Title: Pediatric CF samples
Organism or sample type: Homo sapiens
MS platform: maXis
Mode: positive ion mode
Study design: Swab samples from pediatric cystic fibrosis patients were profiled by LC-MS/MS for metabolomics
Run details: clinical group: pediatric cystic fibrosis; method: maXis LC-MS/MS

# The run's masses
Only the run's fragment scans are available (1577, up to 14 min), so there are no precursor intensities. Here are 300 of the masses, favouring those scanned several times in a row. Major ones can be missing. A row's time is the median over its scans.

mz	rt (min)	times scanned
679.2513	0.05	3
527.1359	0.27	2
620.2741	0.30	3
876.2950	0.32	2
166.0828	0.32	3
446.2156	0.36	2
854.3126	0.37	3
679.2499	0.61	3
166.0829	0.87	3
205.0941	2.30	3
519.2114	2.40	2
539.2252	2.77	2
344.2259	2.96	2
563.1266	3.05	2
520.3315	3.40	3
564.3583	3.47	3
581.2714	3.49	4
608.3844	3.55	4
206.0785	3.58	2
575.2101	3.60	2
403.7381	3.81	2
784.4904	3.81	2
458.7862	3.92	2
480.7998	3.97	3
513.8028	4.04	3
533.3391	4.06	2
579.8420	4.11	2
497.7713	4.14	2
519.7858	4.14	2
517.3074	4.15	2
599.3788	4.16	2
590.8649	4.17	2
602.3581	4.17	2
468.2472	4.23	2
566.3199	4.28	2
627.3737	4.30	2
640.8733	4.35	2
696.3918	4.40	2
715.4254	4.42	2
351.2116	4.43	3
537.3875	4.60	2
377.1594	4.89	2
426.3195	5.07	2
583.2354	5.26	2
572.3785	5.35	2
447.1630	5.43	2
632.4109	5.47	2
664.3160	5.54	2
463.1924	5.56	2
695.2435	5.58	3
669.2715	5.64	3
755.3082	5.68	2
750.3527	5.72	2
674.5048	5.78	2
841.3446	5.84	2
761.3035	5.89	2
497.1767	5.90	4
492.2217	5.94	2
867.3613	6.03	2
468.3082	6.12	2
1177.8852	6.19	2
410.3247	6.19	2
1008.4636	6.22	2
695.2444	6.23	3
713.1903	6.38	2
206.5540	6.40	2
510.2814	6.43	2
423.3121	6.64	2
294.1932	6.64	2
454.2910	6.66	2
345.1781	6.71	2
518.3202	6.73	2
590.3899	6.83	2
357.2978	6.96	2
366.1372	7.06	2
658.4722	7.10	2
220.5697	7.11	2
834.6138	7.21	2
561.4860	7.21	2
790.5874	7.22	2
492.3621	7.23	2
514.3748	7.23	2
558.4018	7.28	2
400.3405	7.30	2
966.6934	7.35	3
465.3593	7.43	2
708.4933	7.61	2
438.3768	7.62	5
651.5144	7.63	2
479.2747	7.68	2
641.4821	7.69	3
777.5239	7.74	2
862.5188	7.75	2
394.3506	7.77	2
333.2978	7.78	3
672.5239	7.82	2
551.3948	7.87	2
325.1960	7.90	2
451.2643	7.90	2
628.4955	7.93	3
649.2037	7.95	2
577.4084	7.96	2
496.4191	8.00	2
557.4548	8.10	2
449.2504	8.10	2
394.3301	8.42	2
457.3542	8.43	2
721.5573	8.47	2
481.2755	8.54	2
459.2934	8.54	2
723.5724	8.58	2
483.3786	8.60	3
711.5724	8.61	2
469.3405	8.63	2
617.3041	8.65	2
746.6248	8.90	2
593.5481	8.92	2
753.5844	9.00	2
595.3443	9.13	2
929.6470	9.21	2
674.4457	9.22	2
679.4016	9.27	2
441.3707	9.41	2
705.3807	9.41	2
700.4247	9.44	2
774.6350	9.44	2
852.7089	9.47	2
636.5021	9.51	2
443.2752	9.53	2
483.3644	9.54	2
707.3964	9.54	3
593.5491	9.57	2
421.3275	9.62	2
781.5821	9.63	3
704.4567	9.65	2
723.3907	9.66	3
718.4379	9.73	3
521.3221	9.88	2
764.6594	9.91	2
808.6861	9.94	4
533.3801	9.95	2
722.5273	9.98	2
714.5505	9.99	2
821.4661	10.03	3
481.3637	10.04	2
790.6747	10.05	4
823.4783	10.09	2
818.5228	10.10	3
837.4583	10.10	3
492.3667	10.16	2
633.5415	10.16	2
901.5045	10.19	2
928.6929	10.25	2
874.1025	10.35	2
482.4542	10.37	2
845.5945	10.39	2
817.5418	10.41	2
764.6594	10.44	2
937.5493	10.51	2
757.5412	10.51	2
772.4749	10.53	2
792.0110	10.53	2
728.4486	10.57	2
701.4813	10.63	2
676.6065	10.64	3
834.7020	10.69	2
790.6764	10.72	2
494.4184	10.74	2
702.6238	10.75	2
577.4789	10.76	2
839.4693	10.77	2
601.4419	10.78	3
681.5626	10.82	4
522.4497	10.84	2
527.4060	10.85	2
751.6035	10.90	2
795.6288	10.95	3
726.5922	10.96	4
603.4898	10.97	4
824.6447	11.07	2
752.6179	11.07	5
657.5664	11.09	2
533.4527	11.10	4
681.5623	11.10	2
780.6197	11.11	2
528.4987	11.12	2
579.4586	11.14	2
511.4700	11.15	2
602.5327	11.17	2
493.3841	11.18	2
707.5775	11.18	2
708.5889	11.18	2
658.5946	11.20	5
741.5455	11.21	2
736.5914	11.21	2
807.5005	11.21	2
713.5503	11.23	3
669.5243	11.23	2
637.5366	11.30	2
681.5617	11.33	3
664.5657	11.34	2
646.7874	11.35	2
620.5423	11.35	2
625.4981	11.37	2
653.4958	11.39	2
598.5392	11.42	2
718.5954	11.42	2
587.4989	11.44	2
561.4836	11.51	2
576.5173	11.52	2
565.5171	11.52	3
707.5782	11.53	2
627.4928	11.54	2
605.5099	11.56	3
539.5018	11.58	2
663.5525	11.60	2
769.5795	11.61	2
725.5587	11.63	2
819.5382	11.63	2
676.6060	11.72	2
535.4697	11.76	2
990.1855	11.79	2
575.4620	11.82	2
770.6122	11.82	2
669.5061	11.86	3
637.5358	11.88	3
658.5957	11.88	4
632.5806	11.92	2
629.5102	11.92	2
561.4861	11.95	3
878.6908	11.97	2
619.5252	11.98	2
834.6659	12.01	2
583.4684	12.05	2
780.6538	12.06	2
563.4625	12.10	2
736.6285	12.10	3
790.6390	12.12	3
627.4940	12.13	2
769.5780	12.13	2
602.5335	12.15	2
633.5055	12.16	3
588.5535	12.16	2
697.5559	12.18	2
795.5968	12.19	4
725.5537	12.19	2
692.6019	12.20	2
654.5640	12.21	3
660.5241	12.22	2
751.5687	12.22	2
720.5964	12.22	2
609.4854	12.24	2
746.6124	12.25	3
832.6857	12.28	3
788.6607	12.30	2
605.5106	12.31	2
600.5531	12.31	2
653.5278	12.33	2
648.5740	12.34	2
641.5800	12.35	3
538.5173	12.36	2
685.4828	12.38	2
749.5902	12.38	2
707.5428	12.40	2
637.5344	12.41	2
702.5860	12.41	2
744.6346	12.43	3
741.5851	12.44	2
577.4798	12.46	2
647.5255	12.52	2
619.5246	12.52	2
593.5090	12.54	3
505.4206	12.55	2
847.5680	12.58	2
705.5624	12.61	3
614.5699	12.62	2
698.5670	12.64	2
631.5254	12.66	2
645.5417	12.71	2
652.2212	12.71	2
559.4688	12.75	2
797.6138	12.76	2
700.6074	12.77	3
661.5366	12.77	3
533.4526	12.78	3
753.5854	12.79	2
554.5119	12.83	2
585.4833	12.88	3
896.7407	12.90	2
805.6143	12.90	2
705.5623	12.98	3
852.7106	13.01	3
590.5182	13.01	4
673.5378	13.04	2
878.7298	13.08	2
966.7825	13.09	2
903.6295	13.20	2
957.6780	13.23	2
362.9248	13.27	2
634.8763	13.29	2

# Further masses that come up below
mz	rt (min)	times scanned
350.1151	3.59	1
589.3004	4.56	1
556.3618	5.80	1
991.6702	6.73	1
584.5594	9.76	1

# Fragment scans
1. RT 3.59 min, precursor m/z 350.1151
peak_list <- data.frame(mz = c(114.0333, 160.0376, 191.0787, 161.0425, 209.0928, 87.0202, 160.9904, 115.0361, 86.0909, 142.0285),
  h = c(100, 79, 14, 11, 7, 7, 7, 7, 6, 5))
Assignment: [M+H]+ of C16H19N3O4S; a weak lead is Ampicillin, CC1(C)SC2C(NC(=O)C(N)c3ccccc3)C(=O)N2C1C(=O)O or something close to it.

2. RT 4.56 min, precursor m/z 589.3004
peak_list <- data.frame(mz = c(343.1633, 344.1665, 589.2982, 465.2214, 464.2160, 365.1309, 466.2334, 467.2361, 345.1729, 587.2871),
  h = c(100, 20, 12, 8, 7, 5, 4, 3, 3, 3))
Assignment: [M+H]+ of C33H40N4O6; best candidate, uncertain: C=CC1=C(C)C(CC2=NC(=Cc3[nH]c(CC4NC(=O)C(C)=C4CC)c(C)c3CCC(=O)O)C(CCC(=O)O)=C2C)NC1=O. Class: Tetrapyrroles and derivatives. This scan alone may not settle the call.
Chance of each structure for C33H40N4O6 [M+H]+:
- C=CC1=C(C)C(CC2=NC(=Cc3[nH]c(CC4NC(=O)C(C)=C4CC)c(C)c3CCC(=O)O)C(CCC(=O)O)=C2C)NC1=O: 0.54
- not listed: 0.46
Peaks:
- 589.2982 precursor
- 464.2160 C26H30N3O5+
- 343.1633 C19H23N2O4+

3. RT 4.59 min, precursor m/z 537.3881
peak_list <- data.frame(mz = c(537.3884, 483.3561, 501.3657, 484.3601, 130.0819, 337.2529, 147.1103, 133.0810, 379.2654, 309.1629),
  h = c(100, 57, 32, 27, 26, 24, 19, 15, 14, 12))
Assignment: C30H53N2O6+; most likely C30H52N2O6 as [M+H]+. No structure assigned.

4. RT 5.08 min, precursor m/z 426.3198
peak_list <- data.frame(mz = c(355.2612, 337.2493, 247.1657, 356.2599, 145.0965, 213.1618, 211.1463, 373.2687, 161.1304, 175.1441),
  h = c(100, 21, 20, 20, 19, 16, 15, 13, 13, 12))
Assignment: [M+NH4]+ of C24H40O5; probably cholic acid, CC(CCC(=O)O)C1CCC2C3C(O)CC4CC(O)CCC4(C)C3CC(O)C12C or a near isomer.

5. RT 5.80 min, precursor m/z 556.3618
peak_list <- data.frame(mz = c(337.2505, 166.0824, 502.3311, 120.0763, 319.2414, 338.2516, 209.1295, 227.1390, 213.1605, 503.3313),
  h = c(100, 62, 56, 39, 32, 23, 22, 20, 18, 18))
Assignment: [M+H]+ of C33H49NO6, probably Phe-CA, CC(CCC(=O)NC(Cc1ccccc1)C(=O)O)C1CCC2C3C(O)CC4CC(O)CCC4(C)C3CC(O)C12C. Class: Steroids and steroid derivatives.
Chance of each structure for C33H49NO6 [M+H]+:
- Phe-CA, CC(CCC(=O)NC(Cc1ccccc1)C(=O)O)C1CCC2C3C(O)CC4CC(O)CCC4(C)C3CC(O)C12C: 0.79
- not listed: 0.21
Peaks:
- 502.3311 C33H44NO3+ loss of 3 H2O
- 337.2505 C24H33O+
- 319.2414 C24H31+

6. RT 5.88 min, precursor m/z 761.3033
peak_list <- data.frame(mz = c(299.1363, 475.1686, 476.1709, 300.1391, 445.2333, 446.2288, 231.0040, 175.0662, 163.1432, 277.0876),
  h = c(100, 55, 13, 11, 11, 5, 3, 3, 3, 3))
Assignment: [M+H]+ of C39H44N4O12; a weak lead is Bilirubin glucuronide, C=CC1=C(C)C(=Cc2[nH]c(Cc3[nH]c(C=C4NC(=O)C(C)=C4C=C)c(C)c3CCC(=O)O)c(CCC(=O)OC3OC(C(=O)O)C(O)C(O)C3O)c2C)NC1=O or something close to it. Class: Tetrapyrroles and derivatives.
Chance of each structure for C39H44N4O12 [M+H]+:
- Bilirubin glucuronide, C=CC1=C(C)C(=Cc2[nH]c(Cc3[nH]c(C=C4NC(=O)C(C)=C4C=C)c(C)c3CCC(=O)O)c(CCC(=O)OC3OC(C(=O)O)C(O)C(O)C3O)c2C)NC1=O: 0.23
- mono(glucosyluronic acid)bilirubin, C=CC1=C(C)C(=Cc2[nH]c(Cc3[nH]c(C=C4NC(=O)C(C)=C4C=C)c(C)c3CCC(=O)OC3OC(C(=O)O)C(O)C(O)C3O)c(CCC(=O)O)c2C)NC1=O: 0.21
- C=CC1=C(C)C(=Cc2[nH]c(Cc3[nH]c(C=C4NC(=O)C(C)=C4C=C)c(C)c3CCC(=O)O)c(CCC(=O)OC3C(O)C(O)OC(C(=O)O)C3O)c2C)NC1=O: 0.03
- C=CC1=C(C)C(=Cc2[nH]c(Cc3[nH]c(C=C4NC(=O)C(C)=C4C=C)c(C)c3CCC(=O)O)c(CCC(=O)OC3C(O)OC(C(=O)O)C(O)C3O)c2C)NC1=O: 0.03
- not listed: 0.50
Peaks:
- 475.1686 C23H27N2O9+
- 445.2333 C24H33N2O6+
- 299.1363 C14H21NO6+•

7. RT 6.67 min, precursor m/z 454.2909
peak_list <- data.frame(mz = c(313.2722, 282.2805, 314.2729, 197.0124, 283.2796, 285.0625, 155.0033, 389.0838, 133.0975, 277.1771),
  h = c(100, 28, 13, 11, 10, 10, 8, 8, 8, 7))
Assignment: [M+H]+ of LPE 16:0, C21H44NO7P (rule-based lipid annotation).
Peaks:
- 313.2722 C19H37O3+

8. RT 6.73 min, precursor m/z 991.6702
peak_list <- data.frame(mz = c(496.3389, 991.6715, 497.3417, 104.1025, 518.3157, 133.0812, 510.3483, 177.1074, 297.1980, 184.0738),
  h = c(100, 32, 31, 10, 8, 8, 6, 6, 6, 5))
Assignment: A weak lead: LPC 16:0, C24H50NO7P, [2M+H]+. Another ion of the same compound would help confirm this.

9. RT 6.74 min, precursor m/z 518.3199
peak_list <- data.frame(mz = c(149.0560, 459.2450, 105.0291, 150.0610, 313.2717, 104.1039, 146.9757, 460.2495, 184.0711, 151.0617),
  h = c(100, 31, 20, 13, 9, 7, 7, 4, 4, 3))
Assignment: Comes out with scan 8, and the two masses fit one molecule, C24H50NO7P, as [2M+H]+ there and [M+Na]+ here. Likely the lipid LPC 16:0 (C24H50NO7P, [M+Na]+). This scan alone may not settle the call.
Peaks:
- 459.2450 C21H41NaO7P+ loss of C3H9N
- 313.2717 C19H37O3+

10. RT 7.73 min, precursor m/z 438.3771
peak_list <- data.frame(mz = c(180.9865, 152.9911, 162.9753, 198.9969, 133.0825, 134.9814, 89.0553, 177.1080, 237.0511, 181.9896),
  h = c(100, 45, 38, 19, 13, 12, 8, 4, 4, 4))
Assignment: C23H52NO6+; most likely C23H48O6 as [M+NH4]+. No structure assigned. Much of the strong signal is not assigned to this ion.

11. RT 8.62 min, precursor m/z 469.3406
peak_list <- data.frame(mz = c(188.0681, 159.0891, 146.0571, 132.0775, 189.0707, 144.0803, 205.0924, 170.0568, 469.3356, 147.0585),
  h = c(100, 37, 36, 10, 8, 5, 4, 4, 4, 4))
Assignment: C29H44N2O3, seen as [M+H]+: FA 18:1 amide of tryptophan. Class: N-acyl amide.
Peaks:
- 469.3356 precursor
- 144.0803 C10H10N+

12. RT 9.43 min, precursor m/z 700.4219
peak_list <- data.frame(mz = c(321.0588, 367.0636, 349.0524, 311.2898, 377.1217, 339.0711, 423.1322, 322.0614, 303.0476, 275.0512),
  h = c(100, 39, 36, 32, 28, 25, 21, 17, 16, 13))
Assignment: C36H62NO12+; most likely C36H58O12 as [M+NH4]+. No structure assigned.
Peaks:
- 377.1217 C19H21O8+
- 367.0636 C16H15O10+
- 339.0711 C15H15O9+
- 321.0588 C15H13O8+
- 303.0476 C15H11O7+

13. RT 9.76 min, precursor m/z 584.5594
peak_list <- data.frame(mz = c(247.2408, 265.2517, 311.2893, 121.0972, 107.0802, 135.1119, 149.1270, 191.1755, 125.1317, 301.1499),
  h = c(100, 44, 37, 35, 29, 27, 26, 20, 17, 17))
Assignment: [M+NH4]+ of C36H70O4; a weak lead is FAHFA 36:0, CCCCCCCCCCCCCCCCCC(=O)OC(CCCCCCCCC)CCCCCCCC(=O)O or something close to it. Much of the strong signal is not assigned to this ion.

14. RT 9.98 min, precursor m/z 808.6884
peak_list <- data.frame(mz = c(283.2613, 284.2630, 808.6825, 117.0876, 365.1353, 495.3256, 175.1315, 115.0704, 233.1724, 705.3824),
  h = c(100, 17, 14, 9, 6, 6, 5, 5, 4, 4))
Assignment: [M+NH4]+ of C45H90O10; a weak lead is CCCCCCCCCCCCCCCC(=O)OCCOCCOCCOCCOCCOCCOCCOCCOCCCCCCCCCCCCC or something close to it.
Peaks:
- 808.6825 precursor
- 283.2613 C18H35O2+
- 175.1315 C9H19O3+

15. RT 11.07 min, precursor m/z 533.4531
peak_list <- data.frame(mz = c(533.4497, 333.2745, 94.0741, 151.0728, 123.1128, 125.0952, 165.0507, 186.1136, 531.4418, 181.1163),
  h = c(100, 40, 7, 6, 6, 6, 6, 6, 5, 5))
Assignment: C32H62NaO4+; most likely C32H62O4 as [M+Na]+. No structure assigned. Class: Fatty Acyls. Another ion of the same compound would help confirm this.
Peaks:
- 533.4497 precursor
- 333.2745 C20H38NaO2+
- 151.0728 C7H12NaO2+
- 125.0952 C8H13O+

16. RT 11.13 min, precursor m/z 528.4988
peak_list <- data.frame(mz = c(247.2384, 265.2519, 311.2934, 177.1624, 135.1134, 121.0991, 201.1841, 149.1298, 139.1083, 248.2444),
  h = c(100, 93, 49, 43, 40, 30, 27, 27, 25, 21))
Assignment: Elutes with scan 15, and the two masses fit one molecule, C32H62O4, as [M+Na]+ there and [M+NH4]+ here. So this ion is probably C32H66NO4+.

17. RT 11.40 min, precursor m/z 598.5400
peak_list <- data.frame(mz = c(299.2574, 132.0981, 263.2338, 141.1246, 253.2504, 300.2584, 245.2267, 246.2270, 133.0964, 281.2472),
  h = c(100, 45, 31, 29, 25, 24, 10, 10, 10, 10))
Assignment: C36H72NO5+; most likely C36H68O5 as [M+NH4]+. No structure assigned.

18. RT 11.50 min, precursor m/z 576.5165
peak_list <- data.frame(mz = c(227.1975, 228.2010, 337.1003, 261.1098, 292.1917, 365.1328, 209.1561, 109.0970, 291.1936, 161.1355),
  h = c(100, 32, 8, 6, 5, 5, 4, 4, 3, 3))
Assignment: C33H70NO6+; most likely C33H66O6 as [M+NH4]+. No structure assigned. Much of the strong signal is not assigned to this ion.

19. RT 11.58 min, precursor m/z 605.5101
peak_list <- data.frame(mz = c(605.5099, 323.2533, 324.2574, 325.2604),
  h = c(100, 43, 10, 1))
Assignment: C36H70NaO5+; most likely C36H70O5 as [M+Na]+. No structure assigned.
Chance of each structure for C36H70O5 [M+Na]+:
- 12-(12-hydroxyoctadecanoyloxy)octadecanoic acid, CCCCCCC(O)CCCCCCCCCCC(=O)OC(CCCCCC)CCCCCCCCCCC(=O)O: 0.18
- 12-(7-hydroxyoctadecanoyloxy)octadecanoic acid, CCCCCCCCCCCC(O)CCCCCC(=O)OC(CCCCCC)CCCCCCCCCCC(=O)O: 0.09
- 2-(18-hydroxyoctadecanoyloxy)octadecanoic acid, CCCCCCCCCCCCCCCCC(OC(=O)CCCCCCCCCCCCCCCCCO)C(=O)O: 0.05
- 2-(12-hydroxyoctadecanoyloxy)octadecanoic acid, CCCCCCCCCCCCCCCCC(OC(=O)CCCCCCCCCCC(O)CCCCCC)C(=O)O: 0.05
- 12-hydroxyoctadecanoyl 12-hydroxyoctadecanoate, CCCCCCC(O)CCCCCCCCCCC(=O)OC(=O)CCCCCCCCCCC(O)CCCCCC: 0.05
- not listed: 0.58
Peaks:
- 605.5099 precursor
- 323.2533 C18H36NaO3+

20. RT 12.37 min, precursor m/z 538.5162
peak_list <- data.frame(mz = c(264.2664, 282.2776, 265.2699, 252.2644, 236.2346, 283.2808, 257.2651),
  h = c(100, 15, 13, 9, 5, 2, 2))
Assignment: [M+H]+ of Cer 18:1;O2/16:0, C34H67NO3 (rule-based lipid annotation).
Peaks:
- 282.2776 C18H36NO+

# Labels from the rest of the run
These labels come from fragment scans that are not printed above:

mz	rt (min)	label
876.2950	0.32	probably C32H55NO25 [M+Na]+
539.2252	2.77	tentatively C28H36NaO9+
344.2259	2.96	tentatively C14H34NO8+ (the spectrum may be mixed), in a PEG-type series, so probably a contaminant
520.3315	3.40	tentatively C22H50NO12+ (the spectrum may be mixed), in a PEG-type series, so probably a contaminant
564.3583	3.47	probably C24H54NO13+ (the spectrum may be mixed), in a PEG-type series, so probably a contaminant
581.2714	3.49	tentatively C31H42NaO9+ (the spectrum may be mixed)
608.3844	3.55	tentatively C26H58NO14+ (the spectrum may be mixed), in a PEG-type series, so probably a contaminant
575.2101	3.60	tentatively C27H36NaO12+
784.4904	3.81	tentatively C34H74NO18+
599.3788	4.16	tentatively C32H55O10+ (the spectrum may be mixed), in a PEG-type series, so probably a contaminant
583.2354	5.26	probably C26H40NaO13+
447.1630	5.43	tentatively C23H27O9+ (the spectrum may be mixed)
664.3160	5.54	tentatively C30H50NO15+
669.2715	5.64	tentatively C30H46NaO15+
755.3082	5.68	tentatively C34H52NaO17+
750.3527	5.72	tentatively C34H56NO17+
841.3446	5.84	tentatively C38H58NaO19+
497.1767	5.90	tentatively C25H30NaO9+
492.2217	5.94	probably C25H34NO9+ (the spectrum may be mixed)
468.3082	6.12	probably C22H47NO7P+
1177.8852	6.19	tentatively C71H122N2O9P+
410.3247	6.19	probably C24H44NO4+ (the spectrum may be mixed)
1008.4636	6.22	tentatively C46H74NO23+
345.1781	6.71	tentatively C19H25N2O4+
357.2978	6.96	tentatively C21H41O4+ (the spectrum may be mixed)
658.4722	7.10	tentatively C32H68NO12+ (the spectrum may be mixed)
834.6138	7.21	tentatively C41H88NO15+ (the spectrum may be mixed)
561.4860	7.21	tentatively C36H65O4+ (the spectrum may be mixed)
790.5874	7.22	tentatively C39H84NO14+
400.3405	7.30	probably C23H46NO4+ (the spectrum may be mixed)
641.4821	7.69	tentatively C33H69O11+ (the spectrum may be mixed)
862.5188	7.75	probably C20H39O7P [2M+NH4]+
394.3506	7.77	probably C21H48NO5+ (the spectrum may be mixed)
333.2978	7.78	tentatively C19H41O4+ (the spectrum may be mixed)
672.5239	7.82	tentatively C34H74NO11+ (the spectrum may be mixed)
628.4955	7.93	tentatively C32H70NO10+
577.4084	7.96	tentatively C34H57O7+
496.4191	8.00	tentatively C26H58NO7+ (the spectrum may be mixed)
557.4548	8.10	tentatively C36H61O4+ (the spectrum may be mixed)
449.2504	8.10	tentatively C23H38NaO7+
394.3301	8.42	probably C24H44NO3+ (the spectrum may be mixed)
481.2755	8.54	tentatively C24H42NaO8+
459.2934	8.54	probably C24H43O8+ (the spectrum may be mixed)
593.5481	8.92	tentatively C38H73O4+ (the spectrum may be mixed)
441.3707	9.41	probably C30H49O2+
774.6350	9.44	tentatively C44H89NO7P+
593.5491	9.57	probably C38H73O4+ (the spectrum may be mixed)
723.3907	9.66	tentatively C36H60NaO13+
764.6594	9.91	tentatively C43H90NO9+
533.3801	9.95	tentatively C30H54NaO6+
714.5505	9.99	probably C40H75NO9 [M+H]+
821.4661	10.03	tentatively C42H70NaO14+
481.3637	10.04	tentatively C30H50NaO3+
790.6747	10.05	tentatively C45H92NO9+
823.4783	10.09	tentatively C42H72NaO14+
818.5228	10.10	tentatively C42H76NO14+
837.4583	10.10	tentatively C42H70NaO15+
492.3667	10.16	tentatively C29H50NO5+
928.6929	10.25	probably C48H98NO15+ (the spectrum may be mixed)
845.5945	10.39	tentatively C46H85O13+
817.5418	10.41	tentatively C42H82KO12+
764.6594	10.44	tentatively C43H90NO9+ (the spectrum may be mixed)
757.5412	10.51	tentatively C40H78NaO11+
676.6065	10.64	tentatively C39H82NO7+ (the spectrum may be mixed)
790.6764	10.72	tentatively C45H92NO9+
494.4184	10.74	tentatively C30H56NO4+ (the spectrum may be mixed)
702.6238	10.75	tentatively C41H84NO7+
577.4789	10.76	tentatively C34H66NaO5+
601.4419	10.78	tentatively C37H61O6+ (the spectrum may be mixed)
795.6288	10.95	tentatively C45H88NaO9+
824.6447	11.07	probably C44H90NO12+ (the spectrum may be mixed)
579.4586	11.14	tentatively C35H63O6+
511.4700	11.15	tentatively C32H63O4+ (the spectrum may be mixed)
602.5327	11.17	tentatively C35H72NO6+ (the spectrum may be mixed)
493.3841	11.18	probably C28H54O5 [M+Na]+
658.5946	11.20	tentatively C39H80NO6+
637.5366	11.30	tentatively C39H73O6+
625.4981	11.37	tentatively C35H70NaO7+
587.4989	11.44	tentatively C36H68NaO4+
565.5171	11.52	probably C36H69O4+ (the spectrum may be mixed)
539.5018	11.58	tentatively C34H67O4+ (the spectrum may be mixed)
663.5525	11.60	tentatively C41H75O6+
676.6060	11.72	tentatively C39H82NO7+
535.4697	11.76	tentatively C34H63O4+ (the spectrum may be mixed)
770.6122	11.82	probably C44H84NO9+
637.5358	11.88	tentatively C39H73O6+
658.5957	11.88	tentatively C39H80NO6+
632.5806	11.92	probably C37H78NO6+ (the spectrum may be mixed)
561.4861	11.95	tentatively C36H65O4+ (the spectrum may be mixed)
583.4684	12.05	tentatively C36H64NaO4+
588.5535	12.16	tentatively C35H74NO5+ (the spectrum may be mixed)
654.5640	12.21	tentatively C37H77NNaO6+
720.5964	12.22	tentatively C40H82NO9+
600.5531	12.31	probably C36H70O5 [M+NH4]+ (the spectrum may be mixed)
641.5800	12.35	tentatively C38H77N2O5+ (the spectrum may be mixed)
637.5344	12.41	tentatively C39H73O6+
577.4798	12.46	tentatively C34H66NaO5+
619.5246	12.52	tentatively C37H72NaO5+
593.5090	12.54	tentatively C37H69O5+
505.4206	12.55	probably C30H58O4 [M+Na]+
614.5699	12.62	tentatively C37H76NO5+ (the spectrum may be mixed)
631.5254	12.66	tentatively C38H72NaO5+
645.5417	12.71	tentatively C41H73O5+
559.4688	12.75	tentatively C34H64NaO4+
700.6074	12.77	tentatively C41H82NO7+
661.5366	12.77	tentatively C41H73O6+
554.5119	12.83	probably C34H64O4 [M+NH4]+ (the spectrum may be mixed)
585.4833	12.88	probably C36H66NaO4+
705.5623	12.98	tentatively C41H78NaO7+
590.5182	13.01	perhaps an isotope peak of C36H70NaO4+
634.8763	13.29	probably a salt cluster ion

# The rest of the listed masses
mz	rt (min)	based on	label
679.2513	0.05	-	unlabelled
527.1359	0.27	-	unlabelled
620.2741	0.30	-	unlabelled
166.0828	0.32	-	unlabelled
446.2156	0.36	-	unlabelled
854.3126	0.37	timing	probably [M+H]+ of the molecule that gives 876.2950 (C32H55NO25)
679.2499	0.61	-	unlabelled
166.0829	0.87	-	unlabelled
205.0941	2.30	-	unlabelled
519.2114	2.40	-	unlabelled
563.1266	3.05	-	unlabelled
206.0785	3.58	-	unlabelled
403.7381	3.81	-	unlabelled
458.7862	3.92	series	likely an ethoxylated polymer, one of a series with steps of C2H4O
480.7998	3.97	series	likely an ethoxylated polymer, one of a series with steps of C2H4O
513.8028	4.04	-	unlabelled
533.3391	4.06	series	likely an ethoxylated polymer, one of a series with steps of C2H4O
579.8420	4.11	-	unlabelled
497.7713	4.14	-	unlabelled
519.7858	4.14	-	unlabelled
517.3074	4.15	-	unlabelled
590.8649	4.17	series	likely an ethoxylated polymer, one of a series with steps of C2H4O
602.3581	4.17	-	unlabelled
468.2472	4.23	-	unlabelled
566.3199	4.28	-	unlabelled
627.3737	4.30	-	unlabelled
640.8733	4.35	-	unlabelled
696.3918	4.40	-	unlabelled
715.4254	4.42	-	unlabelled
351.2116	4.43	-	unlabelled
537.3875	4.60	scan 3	probably C30H52N2O6 [M+H]+
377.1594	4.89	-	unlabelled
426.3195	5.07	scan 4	likely cholic acid or an isomer, C24H40O5 [M+NH4]+
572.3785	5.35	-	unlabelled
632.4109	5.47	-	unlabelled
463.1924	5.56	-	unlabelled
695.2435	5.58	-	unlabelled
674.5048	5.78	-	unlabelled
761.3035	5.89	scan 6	tentatively Bilirubin glucuronide or an isomer, C39H44N4O12 [M+H]+
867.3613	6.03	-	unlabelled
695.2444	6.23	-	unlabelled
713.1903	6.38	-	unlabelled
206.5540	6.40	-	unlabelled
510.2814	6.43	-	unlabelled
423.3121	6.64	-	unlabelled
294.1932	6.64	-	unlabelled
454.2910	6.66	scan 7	LPE 16:0, C21H44NO7P [M+H]+
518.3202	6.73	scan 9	likely LPC 16:0, C24H50NO7P [M+Na]+
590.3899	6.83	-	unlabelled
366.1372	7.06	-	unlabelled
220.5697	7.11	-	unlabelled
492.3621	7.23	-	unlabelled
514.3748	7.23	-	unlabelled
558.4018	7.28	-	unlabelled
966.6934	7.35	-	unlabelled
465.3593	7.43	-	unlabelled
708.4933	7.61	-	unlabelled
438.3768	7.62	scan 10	probably C23H48O6 [M+NH4]+ (the spectrum may be mixed)
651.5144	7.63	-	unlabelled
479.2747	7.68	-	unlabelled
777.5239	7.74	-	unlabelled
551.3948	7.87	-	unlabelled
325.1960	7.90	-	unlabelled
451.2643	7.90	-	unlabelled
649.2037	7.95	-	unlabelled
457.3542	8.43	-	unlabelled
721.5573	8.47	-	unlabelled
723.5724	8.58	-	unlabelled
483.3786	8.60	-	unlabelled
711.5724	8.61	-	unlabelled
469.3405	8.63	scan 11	putatively FA 18:1 amide of tryptophan, C29H44N2O3 [M+H]+
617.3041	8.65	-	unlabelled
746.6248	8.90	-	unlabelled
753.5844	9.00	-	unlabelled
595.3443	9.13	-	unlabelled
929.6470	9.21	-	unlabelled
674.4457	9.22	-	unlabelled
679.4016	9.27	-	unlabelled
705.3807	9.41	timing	probably [M+Na]+ of the molecule that gives 700.4247 (C36H58O12)
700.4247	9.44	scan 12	probably C36H58O12 [M+NH4]+
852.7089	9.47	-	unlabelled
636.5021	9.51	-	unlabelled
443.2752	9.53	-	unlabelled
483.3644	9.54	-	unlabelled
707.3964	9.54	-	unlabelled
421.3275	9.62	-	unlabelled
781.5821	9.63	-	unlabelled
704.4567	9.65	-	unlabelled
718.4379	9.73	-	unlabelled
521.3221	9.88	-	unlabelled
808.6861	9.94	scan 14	tentatively CCCCCCCCCCCCCCCC(=O)OCCOCCOCCOCCOCCOCCOCCOCCOCCCCCCCCCCCCC or an isomer, C45H90O10 [M+NH4]+, usually a lab contaminant
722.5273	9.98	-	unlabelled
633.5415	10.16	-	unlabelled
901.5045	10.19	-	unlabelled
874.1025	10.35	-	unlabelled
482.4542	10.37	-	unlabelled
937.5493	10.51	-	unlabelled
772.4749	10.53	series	likely an ethoxylated polymer, one of a series with steps of C2H4O
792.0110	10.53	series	likely an ethoxylated polymer, one of a series with steps of C2H4O
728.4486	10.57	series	likely an ethoxylated polymer, one of a series with steps of C2H4O
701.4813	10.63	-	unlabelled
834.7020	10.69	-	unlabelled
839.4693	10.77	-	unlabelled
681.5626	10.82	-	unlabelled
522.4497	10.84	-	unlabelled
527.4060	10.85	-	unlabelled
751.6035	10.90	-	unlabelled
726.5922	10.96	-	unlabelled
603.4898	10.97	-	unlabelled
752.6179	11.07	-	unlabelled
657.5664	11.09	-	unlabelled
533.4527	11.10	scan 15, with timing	probably [M+Na]+ of the molecule that gives 528.4987 (C32H62O4)
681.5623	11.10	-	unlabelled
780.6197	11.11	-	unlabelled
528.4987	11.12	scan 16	probably C32H62O4 [M+NH4]+ (the spectrum may be mixed)
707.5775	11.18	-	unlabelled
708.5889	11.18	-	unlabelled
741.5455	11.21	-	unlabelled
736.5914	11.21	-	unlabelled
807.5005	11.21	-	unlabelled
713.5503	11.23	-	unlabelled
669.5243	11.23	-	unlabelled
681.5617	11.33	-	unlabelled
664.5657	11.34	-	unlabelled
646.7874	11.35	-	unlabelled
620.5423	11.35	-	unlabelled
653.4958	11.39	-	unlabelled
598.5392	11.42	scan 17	probably C36H68O5 [M+NH4]+
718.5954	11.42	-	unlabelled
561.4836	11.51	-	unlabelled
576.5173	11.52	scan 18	probably C33H66O6 [M+NH4]+ (the spectrum may be mixed)
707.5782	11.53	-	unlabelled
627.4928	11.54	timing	probably [M+2Na-H]+ of the molecule that gives 605.5099 (C36H70O5)
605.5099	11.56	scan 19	probably C36H70O5 [M+Na]+
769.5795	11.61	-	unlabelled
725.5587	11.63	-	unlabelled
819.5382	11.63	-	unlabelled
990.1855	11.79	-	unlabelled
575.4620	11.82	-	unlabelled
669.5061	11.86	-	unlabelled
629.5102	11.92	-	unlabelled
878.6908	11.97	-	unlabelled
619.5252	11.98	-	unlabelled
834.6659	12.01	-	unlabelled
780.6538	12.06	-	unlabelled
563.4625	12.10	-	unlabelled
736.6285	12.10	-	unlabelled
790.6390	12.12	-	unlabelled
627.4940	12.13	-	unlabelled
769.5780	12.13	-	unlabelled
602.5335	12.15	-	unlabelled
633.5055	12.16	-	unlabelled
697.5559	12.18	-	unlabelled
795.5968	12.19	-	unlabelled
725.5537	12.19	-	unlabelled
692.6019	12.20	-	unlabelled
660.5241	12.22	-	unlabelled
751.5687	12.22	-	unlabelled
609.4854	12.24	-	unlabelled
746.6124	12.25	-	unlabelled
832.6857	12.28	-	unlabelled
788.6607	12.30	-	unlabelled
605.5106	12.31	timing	probably [M+Na]+ of the molecule that gives 600.5531 (C36H70O5)
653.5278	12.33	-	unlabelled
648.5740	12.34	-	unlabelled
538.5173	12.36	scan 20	Cer 18:1;O2/16:0, C34H67NO3 [M+H]+
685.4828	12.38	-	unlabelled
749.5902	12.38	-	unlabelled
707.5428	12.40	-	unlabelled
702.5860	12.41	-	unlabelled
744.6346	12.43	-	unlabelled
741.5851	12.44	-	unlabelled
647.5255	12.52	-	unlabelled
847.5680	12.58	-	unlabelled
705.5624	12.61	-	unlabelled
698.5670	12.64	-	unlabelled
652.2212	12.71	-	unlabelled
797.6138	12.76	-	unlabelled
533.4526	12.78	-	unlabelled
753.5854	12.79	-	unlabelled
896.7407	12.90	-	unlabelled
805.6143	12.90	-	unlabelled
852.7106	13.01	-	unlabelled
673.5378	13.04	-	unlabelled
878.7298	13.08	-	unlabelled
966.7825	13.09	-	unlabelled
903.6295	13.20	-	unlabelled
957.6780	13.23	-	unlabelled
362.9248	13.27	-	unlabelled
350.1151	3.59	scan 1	tentatively Ampicillin or an isomer, C16H19N3O4S [M+H]+
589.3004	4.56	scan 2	tentatively C=CC1=C(C)C(CC2=NC(=Cc3[nH]c(CC4NC(=O)C(C)=C4CC)c(C)c3CCC(=O)O)C(CCC(=O)O)=C2C)NC1=O, C33H40N4O6 [M+H]+
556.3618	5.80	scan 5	likely Phe-CA, C33H49NO6 [M+H]+
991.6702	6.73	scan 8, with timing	probably [2M+H]+ of the molecule that gives 518.3202 (likely LPC 16:0)
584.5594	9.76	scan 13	tentatively FAHFA 36:0 or an isomer, C36H70O4 [M+NH4]+ (the spectrum may be mixed)

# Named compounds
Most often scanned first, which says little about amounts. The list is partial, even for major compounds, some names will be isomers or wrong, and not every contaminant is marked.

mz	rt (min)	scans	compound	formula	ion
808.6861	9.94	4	tentatively CCCCCCCCCCCCCCCC(=O)OCCOCCOCCOCCOCCOCCOCCOCCOCCCCCCCCCCCCC or an isomer, usually a lab contaminant	C45H90O10	[M+NH4]+
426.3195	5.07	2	likely cholic acid or an isomer	C24H40O5	[M+NH4]+
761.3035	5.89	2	tentatively Bilirubin glucuronide or an isomer	C39H44N4O12	[M+H]+
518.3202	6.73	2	likely LPC 16:0	C24H50NO7P	[M+Na]+
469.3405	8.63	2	putatively FA 18:1 amide of tryptophan	C29H44N2O3	[M+H]+
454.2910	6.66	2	LPE 16:0	C21H44NO7P	[M+H]+
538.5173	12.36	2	Cer 18:1;O2/16:0	C34H67NO3	[M+H]+
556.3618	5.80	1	likely Phe-CA	C33H49NO6	[M+H]+
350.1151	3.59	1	tentatively Ampicillin or an isomer	C16H19N3O4S	[M+H]+
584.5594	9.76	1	tentatively FAHFA 36:0 or an isomer (the spectrum may be mixed)	C36H70O4	[M+NH4]+
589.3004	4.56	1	tentatively C=CC1=C(C)C(CC2=NC(=Cc3[nH]c(CC4NC(=O)C(C)=C4CC)c(C)c3CCC(=O)O)C(CCC(=O)O)=C2C)NC1=O	C33H40N4O6	[M+H]+